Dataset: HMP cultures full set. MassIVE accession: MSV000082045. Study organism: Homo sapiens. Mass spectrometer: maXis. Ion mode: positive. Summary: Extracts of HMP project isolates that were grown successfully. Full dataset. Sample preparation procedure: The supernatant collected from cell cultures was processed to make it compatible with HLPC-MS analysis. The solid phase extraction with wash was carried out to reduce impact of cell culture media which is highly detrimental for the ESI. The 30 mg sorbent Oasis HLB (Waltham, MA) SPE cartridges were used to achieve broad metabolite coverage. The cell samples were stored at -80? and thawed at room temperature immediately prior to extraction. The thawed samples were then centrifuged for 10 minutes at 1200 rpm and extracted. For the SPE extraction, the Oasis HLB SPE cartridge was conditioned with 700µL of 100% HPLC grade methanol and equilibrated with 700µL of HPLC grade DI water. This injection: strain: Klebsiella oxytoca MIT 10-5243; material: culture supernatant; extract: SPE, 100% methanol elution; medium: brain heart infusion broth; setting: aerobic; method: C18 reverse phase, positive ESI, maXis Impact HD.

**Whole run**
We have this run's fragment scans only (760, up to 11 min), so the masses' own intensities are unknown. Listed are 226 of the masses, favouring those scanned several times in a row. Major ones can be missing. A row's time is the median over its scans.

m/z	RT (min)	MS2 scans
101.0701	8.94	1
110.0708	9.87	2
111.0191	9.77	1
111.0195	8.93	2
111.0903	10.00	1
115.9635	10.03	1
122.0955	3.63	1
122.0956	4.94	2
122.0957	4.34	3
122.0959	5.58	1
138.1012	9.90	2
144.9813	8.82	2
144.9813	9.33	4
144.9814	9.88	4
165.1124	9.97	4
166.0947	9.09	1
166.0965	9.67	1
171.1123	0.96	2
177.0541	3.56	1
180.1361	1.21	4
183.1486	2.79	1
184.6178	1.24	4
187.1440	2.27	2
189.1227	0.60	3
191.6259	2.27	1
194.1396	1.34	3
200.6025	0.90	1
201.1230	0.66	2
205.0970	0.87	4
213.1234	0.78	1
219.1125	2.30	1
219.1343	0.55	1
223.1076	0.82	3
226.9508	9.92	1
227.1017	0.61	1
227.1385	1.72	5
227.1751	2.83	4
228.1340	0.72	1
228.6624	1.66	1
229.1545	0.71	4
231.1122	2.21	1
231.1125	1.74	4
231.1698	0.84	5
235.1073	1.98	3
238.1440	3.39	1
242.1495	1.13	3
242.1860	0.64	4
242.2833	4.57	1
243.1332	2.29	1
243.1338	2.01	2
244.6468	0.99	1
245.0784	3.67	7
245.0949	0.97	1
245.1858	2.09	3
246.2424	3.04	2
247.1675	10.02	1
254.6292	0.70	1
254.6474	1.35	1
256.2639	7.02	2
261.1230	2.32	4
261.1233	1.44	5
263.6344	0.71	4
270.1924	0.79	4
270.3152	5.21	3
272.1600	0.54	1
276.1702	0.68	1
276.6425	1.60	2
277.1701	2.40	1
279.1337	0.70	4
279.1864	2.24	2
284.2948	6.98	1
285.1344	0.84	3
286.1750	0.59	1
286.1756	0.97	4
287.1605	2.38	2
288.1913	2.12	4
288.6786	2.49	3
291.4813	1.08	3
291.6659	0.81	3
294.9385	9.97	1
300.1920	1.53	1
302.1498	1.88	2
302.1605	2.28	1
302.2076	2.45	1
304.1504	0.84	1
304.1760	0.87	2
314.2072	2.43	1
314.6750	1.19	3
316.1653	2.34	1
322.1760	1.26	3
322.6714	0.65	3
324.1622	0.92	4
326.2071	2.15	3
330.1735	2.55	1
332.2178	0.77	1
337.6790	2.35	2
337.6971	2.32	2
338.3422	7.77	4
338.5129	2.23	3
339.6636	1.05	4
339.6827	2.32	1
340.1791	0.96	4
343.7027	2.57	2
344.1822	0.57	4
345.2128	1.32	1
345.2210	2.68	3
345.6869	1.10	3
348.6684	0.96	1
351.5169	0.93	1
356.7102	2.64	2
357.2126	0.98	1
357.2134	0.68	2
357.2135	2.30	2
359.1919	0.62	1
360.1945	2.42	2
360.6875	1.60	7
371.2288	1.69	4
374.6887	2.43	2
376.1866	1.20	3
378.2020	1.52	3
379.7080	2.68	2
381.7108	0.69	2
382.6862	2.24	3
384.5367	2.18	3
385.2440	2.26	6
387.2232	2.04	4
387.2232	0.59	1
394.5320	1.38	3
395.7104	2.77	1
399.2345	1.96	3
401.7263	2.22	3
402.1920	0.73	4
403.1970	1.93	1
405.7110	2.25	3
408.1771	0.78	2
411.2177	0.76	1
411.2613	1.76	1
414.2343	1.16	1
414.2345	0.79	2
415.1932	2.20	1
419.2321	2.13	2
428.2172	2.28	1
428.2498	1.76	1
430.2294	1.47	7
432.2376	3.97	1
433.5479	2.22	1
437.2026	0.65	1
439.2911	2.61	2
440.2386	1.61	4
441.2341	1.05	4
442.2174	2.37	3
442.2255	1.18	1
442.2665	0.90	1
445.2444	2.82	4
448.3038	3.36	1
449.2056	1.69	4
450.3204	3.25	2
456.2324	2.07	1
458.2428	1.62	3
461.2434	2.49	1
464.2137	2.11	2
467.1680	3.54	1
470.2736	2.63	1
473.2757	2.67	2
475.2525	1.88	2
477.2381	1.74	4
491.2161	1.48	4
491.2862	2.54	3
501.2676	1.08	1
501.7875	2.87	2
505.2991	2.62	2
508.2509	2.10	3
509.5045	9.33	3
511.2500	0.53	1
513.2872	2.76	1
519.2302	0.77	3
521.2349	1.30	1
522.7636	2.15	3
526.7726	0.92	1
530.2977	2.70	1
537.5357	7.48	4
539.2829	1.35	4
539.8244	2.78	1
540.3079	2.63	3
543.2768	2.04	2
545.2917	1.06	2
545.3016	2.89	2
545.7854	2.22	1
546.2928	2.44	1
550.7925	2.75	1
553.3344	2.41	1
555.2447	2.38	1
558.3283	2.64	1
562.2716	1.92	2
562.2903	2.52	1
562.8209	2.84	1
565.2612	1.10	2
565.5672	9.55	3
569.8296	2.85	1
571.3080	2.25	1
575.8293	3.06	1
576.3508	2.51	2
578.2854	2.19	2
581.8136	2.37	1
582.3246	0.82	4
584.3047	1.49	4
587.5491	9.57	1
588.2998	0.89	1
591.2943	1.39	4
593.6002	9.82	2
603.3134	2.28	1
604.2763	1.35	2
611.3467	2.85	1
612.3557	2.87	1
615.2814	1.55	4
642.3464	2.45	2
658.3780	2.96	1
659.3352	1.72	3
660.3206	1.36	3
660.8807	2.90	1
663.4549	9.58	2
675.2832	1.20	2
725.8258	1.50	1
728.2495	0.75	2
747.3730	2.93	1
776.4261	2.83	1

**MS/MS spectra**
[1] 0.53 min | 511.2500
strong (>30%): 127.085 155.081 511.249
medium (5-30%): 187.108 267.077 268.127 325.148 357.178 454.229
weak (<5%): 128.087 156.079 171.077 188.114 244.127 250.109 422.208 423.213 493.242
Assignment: [M+H]+ of C22H34N6O8; a weak lead is CC(NC(=O)C1CCCN1C(=O)CNC(=O)C1CC(O)CN1C(=O)C1CCCN1C(=O)CN)C(=O)O or something close to it. (p = 0.54).
Assigned peaks: 127.085: C6H11N2O+; 155.081: C7H11N2O2+; 171.077: C7H11N2O3+; 187.108: C8H15N2O3+; 188.114: C6H14N5O2+; 267.077: C15H11N2O3+; 454.229: C20H32N5O7+ loss of C2H3NO; 493.242: C22H33N6O7+ loss of H2O; 511.249: precursor

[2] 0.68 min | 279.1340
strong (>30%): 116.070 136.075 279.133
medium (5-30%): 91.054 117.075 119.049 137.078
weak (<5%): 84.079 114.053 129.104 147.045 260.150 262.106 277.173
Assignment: Neutral formula C14H18N2O4 ([M+H]+); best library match tyrosyl-proline, SMILES NC(Cc1ccc(O)cc1)C(=O)N1CCCC1C(=O)O.
Assigned peaks: 91.054: C7H7+ benzyl/tropylium; 116.070: C5H10NO2+; 119.049: C8H7O+; 136.075: C8H10NO+ tyrosine immonium; 147.045: C9H7O2+; 262.106: C14H16NO4+ loss of NH3; 279.133: precursor

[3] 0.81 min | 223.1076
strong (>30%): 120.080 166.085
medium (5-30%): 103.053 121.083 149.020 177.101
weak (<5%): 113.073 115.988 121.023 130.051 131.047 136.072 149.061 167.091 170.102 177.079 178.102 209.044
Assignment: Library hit: Glycyl-L-phenylalanine; C11H14N2O3; [M+H]+; NCC(=O)NC(Cc1ccccc1)C(=O)O.
Assigned peaks: 103.053: C8H7+; 120.080: C8H10N+ phenylalanine immonium; 166.085: C9H12NO2+ loss of C2H3NO; 177.101: C10H13N2O+ loss of CH2O2

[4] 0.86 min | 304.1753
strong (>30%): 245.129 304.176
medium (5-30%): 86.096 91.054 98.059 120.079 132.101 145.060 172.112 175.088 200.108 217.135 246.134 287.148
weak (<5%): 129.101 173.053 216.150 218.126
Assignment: Likely N=C(N)NCCCC1NC(=O)C(Cc2ccccc2)NC1=O or a close isomer (C15H21N5O2, [M+H]+). (p = 0.74).
Assigned peaks: 86.096: C5H12N+; 91.054: C7H7+; 98.059: C5H8NO+; 129.101: C6H13N2O+; 132.101: C6H14NO2+; 172.112: C12H14N+; 216.150: C13H18N3+ loss of C2H4N2O2; 245.129: C14H17N2O2+ loss of CH5N3; 287.148: C15H19N4O2+ loss of NH3; 304.176: precursor

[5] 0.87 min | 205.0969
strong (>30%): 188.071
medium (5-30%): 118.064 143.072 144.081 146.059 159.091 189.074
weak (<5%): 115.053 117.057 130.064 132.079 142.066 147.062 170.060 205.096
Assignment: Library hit: Tryptophan; C11H12N2O2; [M+H]+; c1ccc2[nH]cc(CC(N)C(=O)O)c2c1. Could also be O=C(O)CNCc1c[nH]c2ccccc12.
Assigned peaks: 115.053: C9H7+ loss of C2H6N2O2; 118.064: C8H8N+ loss of C3H5NO2; 130.064: C9H8N+ loss of C2H5NO2; 132.079: C9H10N+ loss of C2H3NO2; 142.066: C10H8N+ loss of CH5NO2; 144.081: C10H10N+ loss of CH3NO2; 146.059: C9H8NO+ loss of C2H5NO; 159.091: C10H11N2+ loss of CH2O2; 170.060: C11H8NO+ loss of H2O + NH3; 188.071: C11H10NO2+ loss of NH3; 205.096: precursor

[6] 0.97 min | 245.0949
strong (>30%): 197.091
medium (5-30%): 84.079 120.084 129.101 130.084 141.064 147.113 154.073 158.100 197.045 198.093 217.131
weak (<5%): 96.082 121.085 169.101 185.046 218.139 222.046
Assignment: [M+H]+ of C10H16N2O3S; a weak lead is CSCCC1NC(=O)C2CC(O)CN2C1=O or something close to it. (p = 0.58). Likely class: Carboxylic acids and derivatives.
Assigned peaks: 84.079: C5H10N+; 120.084: C5H14NS+; 129.101: C6H13N2O+; 147.113: C6H15N2O2+ loss of C4H2OS; 158.100: C8H16NS+ loss of C2HNO3; 197.091: C9H13N2O3+ loss of CH4S

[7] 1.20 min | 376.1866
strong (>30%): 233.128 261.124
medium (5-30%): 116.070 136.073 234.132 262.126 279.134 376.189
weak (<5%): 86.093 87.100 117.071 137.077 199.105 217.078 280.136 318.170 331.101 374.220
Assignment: Likely Pro-Tyr-Pro, O=C(NC(Cc1ccc(O)cc1)C(=O)N1CCCC1C(=O)O)C1CCCN1 or a close isomer (C19H25N3O5, [M+H]+). (p = 0.73).
Assigned peaks: 116.070: C5H10NO2+; 233.128: C13H17N2O2+; 261.124: C14H17N2O3+; 279.134: C14H19N2O4+ loss of C5H7NO; 376.189: precursor

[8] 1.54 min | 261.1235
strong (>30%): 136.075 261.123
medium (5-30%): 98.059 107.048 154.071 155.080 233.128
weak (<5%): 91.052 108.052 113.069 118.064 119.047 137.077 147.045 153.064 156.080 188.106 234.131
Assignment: Formula C14H16N2O3, ion [M+H]+. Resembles cyclo(tyrosyl-prolyl) (c1cc(CC2N=C(O)C3CCCN3C2=O)ccc1O) but not peak for peak; possibly an isomer.
Assigned peaks: 98.059: C5H8NO+; 107.048: C7H7O+; 136.075: C8H10NO+; 155.080: C7H11N2O2+; 188.106: C12H14NO+ loss of C2H3NO2; 233.128: C13H17N2O2+ loss of CO; 261.123: precursor

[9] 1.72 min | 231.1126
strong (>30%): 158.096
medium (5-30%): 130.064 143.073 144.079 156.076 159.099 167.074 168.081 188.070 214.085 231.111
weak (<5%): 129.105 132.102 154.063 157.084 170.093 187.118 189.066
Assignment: Formula C13H14N2O2, ion [M+H]+. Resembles Tetrahydroharman-3-carboxylic acid (c12ccccc1c1c([nH]2)C(C)NC(C(=O)O)C1) but not peak for peak; possibly an isomer.
Assigned peaks: 130.064: C9H8N+; 143.073: C10H9N+•; 144.079: C10H10N+ loss of C3H5NO2; 158.096: C11H12N+ loss of C2H3NO2; 168.081: C12H10N+ loss of CH5NO2; 188.070: C11H10NO2+ loss of C2H5N; 214.085: C13H12NO2+ loss of NH3; 231.111: precursor

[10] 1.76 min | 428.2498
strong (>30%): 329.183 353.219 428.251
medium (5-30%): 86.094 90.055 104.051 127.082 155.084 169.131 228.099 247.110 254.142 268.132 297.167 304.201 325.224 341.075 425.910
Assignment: Likely CC(C)C(N)C(=O)N1CCCC1C(=O)NCC(=O)NC(C(=O)NCC(=O)O)C(C)C or a close isomer (C19H33N5O6, [M+H]+). (p = 0.71).
Assigned peaks: 90.055: C3H8NO2+; 254.142: C16H18N2O+•; 268.132: C17H18NO2+; 304.201: C17H26N3O2+; 353.219: C17H29N4O4+ loss of C2H5NO2; 428.251: precursor

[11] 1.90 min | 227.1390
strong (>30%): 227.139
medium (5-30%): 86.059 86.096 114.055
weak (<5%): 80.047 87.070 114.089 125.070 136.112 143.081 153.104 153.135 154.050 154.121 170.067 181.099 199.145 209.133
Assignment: Formula C11H18N2O3, ion [M+H]+. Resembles cyclo(L-Leu-L-4-Hyp) (CC(C)CC1NC(=O)C2CC(O)CN2C1=O) but not peak for peak; possibly an isomer.
Assigned peaks: 86.059: C4H8NO+; 86.096: C5H12N+; 114.055: C5H8NO2+; 136.112: C9H14N+ loss of C2H5NO3; 143.081: C6H11N2O2+ loss of C5H8O; 199.145: C10H19N2O2+ loss of CO; 227.139: precursor

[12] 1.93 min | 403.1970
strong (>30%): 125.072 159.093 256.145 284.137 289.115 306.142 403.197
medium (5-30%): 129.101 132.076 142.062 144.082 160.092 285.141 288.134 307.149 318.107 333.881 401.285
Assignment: [M+H]+ of C20H26N4O5; a weak lead is CC(O)C(NC(=O)C(Cc1c[nH]c2ccccc12)NC(=O)C1CCCN1)C(=O)O or something close to it. (p = 0.62).
Assigned peaks: 125.072: C6H9N2O+; 129.101: C6H13N2O+; 132.076: C4H10N3O2+; 144.082: C10H10N+; 284.137: C16H18N3O2+; 288.134: C15H18N3O3+; 306.142: C15H20N3O4+ loss of C5H7NO; 318.107: C15H16N3O5+ loss of C5H11N; 403.197: precursor

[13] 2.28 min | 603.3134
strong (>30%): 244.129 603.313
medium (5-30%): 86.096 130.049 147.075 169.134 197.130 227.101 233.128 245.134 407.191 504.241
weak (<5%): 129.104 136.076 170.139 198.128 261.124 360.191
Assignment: Likely CC(C)C(N)C(=O)N1CCCC1C(=O)NC(Cc1ccc(O)cc1)C(=O)N1CCCC1C(=O)NC(CCC(N)=O)C(=O)O or a close isomer (C29H42N6O8, [M+H]+). (p = 0.75).
Assigned peaks: 86.096: C5H12N+; 130.049: C5H8NO3+; 136.076: C8H10NO+; 169.134: C9H17N2O+; 198.128: C14H16N+; 227.101: C10H15N2O4+; 233.128: C13H17N2O2+; 244.129: C10H18N3O4+; 261.124: C14H17N2O3+; 360.191: C19H26N3O4+; 407.191: C19H27N4O6+; 504.241: C24H34N5O7+ loss of C5H9NO; 603.313: precursor

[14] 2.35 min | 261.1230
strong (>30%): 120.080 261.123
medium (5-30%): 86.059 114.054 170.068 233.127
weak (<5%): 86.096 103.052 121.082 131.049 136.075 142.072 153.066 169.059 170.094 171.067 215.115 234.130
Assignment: Level 3: C14H16N2O3 | [M+H]+ | cyclo(Phe-4-Hyp) or isomer | O=C1NC(Cc2ccccc2)C(=O)N2CC(O)CC12.
Assigned peaks: 114.054: C5H8NO2+; 120.080: C8H10N+; 131.049: C9H7O+; 170.068: C7H10N2O3+•; 233.127: C13H17N2O2+ loss of CO; 261.123: precursor

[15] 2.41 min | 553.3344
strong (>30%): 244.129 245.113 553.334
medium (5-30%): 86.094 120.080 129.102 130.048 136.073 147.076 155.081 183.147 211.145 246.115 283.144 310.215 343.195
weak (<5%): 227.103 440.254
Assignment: [M+H]+ of C26H44N6O7; a weak lead is CC(C)CC(N)C(=O)N1CCCC1C(=O)NC(C(=O)N1CCCC1C(=O)NC(CCC(N)=O)C(=O)O)C(C)C or something close to it. (p = 0.57).
Assigned peaks: 120.080: C8H10N+; 129.102: C6H13N2O+; 147.076: C5H11N2O3+; 155.081: C7H11N2O2+; 211.145: C11H19N2O2+; 244.129: C10H18N3O4+; 283.144: C17H19N2O2+; 310.215: C21H28NO+; 440.254: C25H34N3O4+; 553.334: precursor

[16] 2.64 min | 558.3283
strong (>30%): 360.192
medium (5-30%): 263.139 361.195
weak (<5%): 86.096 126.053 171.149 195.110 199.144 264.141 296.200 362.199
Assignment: Likely CC(C)C(N)C(=O)NC(C(=O)N1CCCC1C(=O)N1CCCC1C(=O)NC(Cc1ccccc1)C(=O)O)C(C)C or a close isomer (C29H43N5O6, [M+H]+). (p = 0.78).
Assigned peaks: 263.139: C14H19N2O3+; 360.192: C19H26N3O4+

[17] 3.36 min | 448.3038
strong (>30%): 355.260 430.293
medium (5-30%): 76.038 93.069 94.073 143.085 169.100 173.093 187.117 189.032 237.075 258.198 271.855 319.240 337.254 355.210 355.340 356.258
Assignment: [M+H]+ of C26H41NO5; a weak lead is 7-oxo-glycolithocholate, CC(CCC(=O)NCC(=O)O)C1CCC2C3C(=O)CC4CC(O)CCC4(C)C3CCC12C or something close to it. (p = 0.51).
Ranked candidates for C26H41NO5 [M+H]+: 7-oxo-glycolithocholate, CC(CCC(=O)NCC(=O)O)C1CCC2C3C(=O)CC4CC(O)CCC4(C)C3CCC12C 13%; other 87%
Assigned peaks: 76.038: C2H6NO2+; 93.069: C7H9+; 143.085: C11H11+; 169.100: C13H13+; 237.075: C12H13O5+; 258.198: C18H26O+•; 319.240: C24H31+; 337.254: C24H33O+; 355.260: C24H35O2+ loss of C2H7NO3; 356.258: C23H34NO2+ loss of C3H8O3; 430.293: C26H40NO4+ loss of H2O

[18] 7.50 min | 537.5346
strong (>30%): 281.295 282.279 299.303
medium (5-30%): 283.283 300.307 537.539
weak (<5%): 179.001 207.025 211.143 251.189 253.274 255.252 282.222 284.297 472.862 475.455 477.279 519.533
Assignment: [M+H]+ of C34H68N2O2; a weak lead is N-[2-(hexadecanoylamino)ethyl]hexadecanamide, CCCCCCCCCCCCCCCC(=O)NCCNC(=O)CCCCCCCCCCCCCCC or something close to it. (p = 0.68). Likely class: Fatty Acyls.
Assigned peaks: 281.295: C18H37N2+; 282.279: C18H36NO+; 299.303: C18H39N2O+; 537.539: precursor

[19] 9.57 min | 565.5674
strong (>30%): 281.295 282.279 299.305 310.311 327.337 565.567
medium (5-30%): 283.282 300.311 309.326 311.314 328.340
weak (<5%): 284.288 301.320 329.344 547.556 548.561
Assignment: Likely N-[2-(hexadecanoylamino)ethyl]octadecanamide, CCCCCCCCCCCCCCCCCC(=O)NCCNC(=O)CCCCCCCCCCCCCCC or a close isomer (C36H72N2O2, [M+H]+). (p = 0.73).
Assigned peaks: 281.295: C18H37N2+; 282.279: C18H36NO+; 299.305: C18H39N2O+; 309.326: C20H41N2+; 310.311: C20H40NO+; 327.337: C20H43N2O+; 565.567: precursor

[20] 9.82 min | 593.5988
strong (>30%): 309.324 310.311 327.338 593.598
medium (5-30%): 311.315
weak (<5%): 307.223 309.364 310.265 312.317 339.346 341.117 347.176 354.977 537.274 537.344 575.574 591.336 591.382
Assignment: Likely CCCCCCCCCCCCCCCCCC(=O)NCCNC(=O)CCCCCCCCCCCCCCCCC or a close isomer (C38H76N2O2, [M+H]+). (p = 0.73).
Assigned peaks: 309.324: C20H41N2+; 310.311: C20H40NO+; 327.338: C20H43N2O+; 593.598: precursor

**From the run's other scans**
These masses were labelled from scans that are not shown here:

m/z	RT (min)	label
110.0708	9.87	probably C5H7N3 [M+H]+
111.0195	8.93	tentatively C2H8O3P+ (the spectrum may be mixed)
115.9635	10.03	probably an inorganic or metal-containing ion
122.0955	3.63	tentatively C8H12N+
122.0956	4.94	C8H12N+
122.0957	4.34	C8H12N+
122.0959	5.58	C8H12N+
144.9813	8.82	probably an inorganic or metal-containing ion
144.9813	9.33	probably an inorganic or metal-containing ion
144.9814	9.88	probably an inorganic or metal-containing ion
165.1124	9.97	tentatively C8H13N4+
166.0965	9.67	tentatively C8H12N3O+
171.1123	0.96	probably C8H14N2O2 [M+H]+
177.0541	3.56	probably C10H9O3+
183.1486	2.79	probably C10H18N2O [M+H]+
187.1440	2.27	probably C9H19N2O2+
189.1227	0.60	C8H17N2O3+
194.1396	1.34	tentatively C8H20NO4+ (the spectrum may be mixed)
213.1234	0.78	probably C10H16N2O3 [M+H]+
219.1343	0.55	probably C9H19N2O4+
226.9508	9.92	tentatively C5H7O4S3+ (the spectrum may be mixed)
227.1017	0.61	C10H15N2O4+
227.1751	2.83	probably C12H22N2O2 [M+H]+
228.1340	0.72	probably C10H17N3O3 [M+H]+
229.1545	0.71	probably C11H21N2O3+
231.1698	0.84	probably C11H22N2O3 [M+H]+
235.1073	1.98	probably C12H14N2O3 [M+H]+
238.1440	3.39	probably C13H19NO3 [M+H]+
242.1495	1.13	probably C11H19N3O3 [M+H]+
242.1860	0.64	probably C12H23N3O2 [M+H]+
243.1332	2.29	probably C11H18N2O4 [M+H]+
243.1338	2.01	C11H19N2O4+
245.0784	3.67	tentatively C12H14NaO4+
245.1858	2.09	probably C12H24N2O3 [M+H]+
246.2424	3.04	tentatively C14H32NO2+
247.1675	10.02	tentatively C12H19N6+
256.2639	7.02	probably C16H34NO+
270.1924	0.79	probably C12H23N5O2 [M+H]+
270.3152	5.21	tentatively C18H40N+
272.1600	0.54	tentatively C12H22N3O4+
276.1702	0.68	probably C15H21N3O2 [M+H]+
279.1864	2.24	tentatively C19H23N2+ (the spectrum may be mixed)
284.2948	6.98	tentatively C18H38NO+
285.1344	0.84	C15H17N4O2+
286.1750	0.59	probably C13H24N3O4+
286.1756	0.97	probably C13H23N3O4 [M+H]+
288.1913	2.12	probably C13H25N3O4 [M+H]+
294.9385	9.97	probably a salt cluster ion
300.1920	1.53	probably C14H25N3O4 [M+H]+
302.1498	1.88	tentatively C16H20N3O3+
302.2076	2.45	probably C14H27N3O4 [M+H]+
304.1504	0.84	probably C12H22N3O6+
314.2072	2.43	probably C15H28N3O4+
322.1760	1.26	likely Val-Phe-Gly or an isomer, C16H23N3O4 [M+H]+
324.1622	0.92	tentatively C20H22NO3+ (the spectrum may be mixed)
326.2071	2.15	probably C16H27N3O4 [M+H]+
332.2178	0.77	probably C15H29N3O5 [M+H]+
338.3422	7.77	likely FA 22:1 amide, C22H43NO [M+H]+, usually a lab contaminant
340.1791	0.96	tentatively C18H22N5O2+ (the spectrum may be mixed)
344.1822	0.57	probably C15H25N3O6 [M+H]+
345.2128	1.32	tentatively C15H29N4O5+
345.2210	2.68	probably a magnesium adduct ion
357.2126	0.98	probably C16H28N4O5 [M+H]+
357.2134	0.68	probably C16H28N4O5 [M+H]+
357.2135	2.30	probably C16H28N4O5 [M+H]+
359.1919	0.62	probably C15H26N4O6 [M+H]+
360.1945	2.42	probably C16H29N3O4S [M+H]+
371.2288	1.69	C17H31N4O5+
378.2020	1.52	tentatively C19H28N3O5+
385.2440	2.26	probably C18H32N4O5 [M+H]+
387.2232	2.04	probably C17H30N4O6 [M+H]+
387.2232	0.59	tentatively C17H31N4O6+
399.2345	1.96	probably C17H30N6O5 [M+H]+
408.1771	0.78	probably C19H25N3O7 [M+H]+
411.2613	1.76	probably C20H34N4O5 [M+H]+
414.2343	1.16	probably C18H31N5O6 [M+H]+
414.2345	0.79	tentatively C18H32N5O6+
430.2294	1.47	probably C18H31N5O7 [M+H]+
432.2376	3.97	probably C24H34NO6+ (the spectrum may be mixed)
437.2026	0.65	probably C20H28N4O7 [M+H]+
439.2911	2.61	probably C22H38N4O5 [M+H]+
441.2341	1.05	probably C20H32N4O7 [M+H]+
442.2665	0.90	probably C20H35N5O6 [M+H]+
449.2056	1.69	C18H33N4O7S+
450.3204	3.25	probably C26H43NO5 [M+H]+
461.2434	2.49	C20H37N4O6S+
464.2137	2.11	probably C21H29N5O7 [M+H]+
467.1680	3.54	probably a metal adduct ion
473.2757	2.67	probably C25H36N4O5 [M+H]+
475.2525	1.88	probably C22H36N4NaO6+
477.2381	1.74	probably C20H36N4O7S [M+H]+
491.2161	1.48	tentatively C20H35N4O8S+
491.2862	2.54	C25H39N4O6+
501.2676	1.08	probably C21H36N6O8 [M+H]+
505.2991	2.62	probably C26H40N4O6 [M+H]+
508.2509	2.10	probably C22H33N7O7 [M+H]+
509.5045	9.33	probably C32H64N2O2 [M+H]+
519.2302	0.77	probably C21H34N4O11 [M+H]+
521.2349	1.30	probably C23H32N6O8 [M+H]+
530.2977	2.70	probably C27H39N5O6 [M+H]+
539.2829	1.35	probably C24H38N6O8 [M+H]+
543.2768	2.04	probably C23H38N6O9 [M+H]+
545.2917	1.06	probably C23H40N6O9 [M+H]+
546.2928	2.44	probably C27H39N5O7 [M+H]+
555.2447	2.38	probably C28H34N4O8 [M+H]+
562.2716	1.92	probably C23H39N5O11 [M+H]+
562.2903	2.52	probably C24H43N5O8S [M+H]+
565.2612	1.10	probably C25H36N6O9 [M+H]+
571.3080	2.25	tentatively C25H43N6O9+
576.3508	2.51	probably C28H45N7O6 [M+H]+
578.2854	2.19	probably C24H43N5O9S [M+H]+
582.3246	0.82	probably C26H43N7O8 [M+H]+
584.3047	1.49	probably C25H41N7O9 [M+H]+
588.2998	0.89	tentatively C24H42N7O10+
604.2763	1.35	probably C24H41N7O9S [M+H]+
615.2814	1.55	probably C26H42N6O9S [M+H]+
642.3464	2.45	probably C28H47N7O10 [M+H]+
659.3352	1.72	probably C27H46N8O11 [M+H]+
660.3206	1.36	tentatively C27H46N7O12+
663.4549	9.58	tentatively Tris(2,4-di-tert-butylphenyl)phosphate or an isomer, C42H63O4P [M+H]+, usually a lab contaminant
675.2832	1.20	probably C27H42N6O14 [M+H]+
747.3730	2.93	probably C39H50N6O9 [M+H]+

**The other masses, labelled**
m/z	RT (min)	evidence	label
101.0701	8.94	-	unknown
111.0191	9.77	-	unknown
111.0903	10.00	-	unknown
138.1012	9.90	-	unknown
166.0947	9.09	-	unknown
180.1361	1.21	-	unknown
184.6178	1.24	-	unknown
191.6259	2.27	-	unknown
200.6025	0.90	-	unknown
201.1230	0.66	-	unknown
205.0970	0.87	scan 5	putatively Tryptophan or an isomer, C11H12N2O2 [M+H]+
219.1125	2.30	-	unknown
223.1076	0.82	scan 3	putatively Glycyl-L-phenylalanine, C11H14N2O3 [M+H]+
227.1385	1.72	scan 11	tentatively cyclo(L-Leu-L-4-Hyp) or an isomer, C11H18N2O3 [M+H]+
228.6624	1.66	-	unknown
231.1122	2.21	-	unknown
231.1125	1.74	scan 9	tentatively Tetrahydroharman-3-carboxylic acid or an isomer, C13H14N2O2 [M+H]+
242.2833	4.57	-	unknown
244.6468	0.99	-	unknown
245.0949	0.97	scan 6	tentatively CSCCC1NC(=O)C2CC(O)CN2C1=O or an isomer, C10H16N2O3S [M+H]+
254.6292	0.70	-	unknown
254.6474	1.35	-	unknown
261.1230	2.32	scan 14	tentatively cyclo(Phe-4-Hyp) or an isomer, C14H16N2O3 [M+H]+
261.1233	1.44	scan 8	tentatively cyclo(tyrosyl-prolyl) or an isomer, C14H16N2O3 [M+H]+
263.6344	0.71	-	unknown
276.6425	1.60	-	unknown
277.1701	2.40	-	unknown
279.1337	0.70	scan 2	putatively tyrosyl-proline, C14H18N2O4 [M+H]+
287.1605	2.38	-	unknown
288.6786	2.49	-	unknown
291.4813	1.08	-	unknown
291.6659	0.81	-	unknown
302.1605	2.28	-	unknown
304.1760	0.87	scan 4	likely N=C(N)NCCCC1NC(=O)C(Cc2ccccc2)NC1=O or an isomer, C15H21N5O2 [M+H]+
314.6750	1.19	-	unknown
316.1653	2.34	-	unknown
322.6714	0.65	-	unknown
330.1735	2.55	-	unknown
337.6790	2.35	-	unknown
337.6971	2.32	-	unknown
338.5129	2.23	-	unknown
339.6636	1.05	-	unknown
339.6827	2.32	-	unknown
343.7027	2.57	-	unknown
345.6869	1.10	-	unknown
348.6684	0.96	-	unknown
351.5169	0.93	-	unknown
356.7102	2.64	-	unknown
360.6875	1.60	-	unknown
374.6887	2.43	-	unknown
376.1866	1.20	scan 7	likely Pro-Tyr-Pro or an isomer, C19H25N3O5 [M+H]+
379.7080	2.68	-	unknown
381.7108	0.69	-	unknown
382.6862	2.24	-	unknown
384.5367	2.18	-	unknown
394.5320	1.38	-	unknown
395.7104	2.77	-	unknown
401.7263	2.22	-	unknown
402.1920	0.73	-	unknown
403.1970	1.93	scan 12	tentatively CC(O)C(NC(=O)C(Cc1c[nH]c2ccccc12)NC(=O)C1CCCN1)C(=O)O or an isomer, C20H26N4O5 [M+H]+
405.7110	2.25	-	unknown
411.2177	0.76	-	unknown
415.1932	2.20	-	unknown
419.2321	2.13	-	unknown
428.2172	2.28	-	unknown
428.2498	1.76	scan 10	likely CC(C)C(N)C(=O)N1CCCC1C(=O)NCC(=O)NC(C(=O)NCC(=O)O)C(C)C or an isomer, C19H33N5O6 [M+H]+
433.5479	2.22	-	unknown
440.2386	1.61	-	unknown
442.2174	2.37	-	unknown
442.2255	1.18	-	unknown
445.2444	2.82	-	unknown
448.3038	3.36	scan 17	tentatively 7-oxo-glycolithocholate or an isomer, C26H41NO5 [M+H]+
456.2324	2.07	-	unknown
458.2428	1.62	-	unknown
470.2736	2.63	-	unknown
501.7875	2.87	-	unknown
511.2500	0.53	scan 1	tentatively CC(NC(=O)C1CCCN1C(=O)CNC(=O)C1CC(O)CN1C(=O)C1CCCN1C(=O)CN)C(=O)O or an isomer, C22H34N6O8 [M+H]+
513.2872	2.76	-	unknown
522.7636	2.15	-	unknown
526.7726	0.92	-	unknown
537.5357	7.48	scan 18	tentatively N-[2-(hexadecanoylamino)ethyl]hexadecanamide or an isomer, C34H68N2O2 [M+H]+, usually a lab contaminant
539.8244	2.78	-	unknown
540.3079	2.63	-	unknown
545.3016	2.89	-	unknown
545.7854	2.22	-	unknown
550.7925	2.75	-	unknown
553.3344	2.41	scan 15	tentatively CC(C)CC(N)C(=O)N1CCCC1C(=O)NC(C(=O)N1CCCC1C(=O)NC(CCC(N)=O)C(=O)O)C(C)C or an isomer, C26H44N6O7 [M+H]+
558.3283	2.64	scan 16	likely CC(C)C(N)C(=O)NC(C(=O)N1CCCC1C(=O)N1CCCC1C(=O)NC(Cc1ccccc1)C(=O)O)C(C)C or an isomer, C29H43N5O6 [M+H]+
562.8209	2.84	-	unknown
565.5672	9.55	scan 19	likely N-[2-(hexadecanoylamino)ethyl]octadecanamide or an isomer, C36H72N2O2 [M+H]+, usually a lab contaminant
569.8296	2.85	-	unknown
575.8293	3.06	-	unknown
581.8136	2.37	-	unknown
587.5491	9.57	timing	probably [M+Na]+ of the molecule that gives 565.5672 (likely N-[2-(hexadecanoylamino)ethyl]octadecanamide or an isomer), usually a lab contaminant
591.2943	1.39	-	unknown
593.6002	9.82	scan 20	likely CCCCCCCCCCCCCCCCCC(=O)NCCNC(=O)CCCCCCCCCCCCCCCCC or an isomer, C38H76N2O2 [M+H]+, usually a lab contaminant
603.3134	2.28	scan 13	likely CC(C)C(N)C(=O)N1CCCC1C(=O)NC(Cc1ccc(O)cc1)C(=O)N1CCCC1C(=O)NC(CCC(N)=O)C(=O)O or an isomer, C29H42N6O8 [M+H]+
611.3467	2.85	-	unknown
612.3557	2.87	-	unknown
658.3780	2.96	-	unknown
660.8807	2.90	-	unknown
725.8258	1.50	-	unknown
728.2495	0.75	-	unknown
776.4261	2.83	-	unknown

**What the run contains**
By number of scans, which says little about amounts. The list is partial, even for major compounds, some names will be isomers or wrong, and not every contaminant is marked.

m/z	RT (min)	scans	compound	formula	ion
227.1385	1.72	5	tentatively cyclo(L-Leu-L-4-Hyp) or an isomer	C11H18N2O3	[M+H]+
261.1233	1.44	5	tentatively cyclo(tyrosyl-prolyl) or an isomer	C14H16N2O3	[M+H]+
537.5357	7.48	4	tentatively N-[2-(hexadecanoylamino)ethyl]hexadecanamide or an isomer, usually a lab contaminant	C34H68N2O2	[M+H]+
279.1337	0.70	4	putatively tyrosyl-proline	C14H18N2O4	[M+H]+
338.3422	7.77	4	likely FA 22:1 amide, usually a lab contaminant	C22H43NO	[M+H]+
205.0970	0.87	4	putatively Tryptophan or an isomer	C11H12N2O2	[M+H]+
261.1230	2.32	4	tentatively cyclo(Phe-4-Hyp) or an isomer	C14H16N2O3	[M+H]+
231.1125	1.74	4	tentatively Tetrahydroharman-3-carboxylic acid or an isomer	C13H14N2O2	[M+H]+
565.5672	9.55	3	likely N-[2-(hexadecanoylamino)ethyl]octadecanamide or an isomer, usually a lab contaminant	C36H72N2O2	[M+H]+
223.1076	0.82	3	putatively Glycyl-L-phenylalanine	C11H14N2O3	[M+H]+
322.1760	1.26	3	likely Val-Phe-Gly or an isomer	C16H23N3O4	[M+H]+
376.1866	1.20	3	likely Pro-Tyr-Pro or an isomer	C19H25N3O5	[M+H]+
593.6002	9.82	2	likely CCCCCCCCCCCCCCCCCC(=O)NCCNC(=O)CCCCCCCCCCCCCCCCC or an isomer, usually a lab contaminant	C38H76N2O2	[M+H]+
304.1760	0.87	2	likely N=C(N)NCCCC1NC(=O)C(Cc2ccccc2)NC1=O or an isomer	C15H21N5O2	[M+H]+
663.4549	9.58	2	tentatively Tris(2,4-di-tert-butylphenyl)phosphate or an isomer, usually a lab contaminant	C42H63O4P	[M+H]+
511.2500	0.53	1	tentatively CC(NC(=O)C1CCCN1C(=O)CNC(=O)C1CC(O)CN1C(=O)C1CCCN1C(=O)CN)C(=O)O or an isomer	C22H34N6O8	[M+H]+
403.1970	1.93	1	tentatively CC(O)C(NC(=O)C(Cc1c[nH]c2ccccc12)NC(=O)C1CCCN1)C(=O)O or an isomer	C20H26N4O5	[M+H]+
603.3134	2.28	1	likely CC(C)C(N)C(=O)N1CCCC1C(=O)NC(Cc1ccc(O)cc1)C(=O)N1CCCC1C(=O)NC(CCC(N)=O)C(=O)O or an isomer	C29H42N6O8	[M+H]+
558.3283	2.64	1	likely CC(C)C(N)C(=O)NC(C(=O)N1CCCC1C(=O)N1CCCC1C(=O)NC(Cc1ccccc1)C(=O)O)C(C)C or an isomer	C29H43N5O6	[M+H]+
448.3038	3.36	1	tentatively 7-oxo-glycolithocholate or an isomer	C26H41NO5	[M+H]+
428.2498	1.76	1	likely CC(C)C(N)C(=O)N1CCCC1C(=O)NCC(=O)NC(C(=O)NCC(=O)O)C(C)C or an isomer	C19H33N5O6	[M+H]+
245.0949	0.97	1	tentatively CSCCC1NC(=O)C2CC(O)CN2C1=O or an isomer	C10H16N2O3S	[M+H]+
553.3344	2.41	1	tentatively CC(C)CC(N)C(=O)N1CCCC1C(=O)NC(C(=O)N1CCCC1C(=O)NC(CCC(N)=O)C(=O)O)C(C)C or an isomer	C26H44N6O7	[M+H]+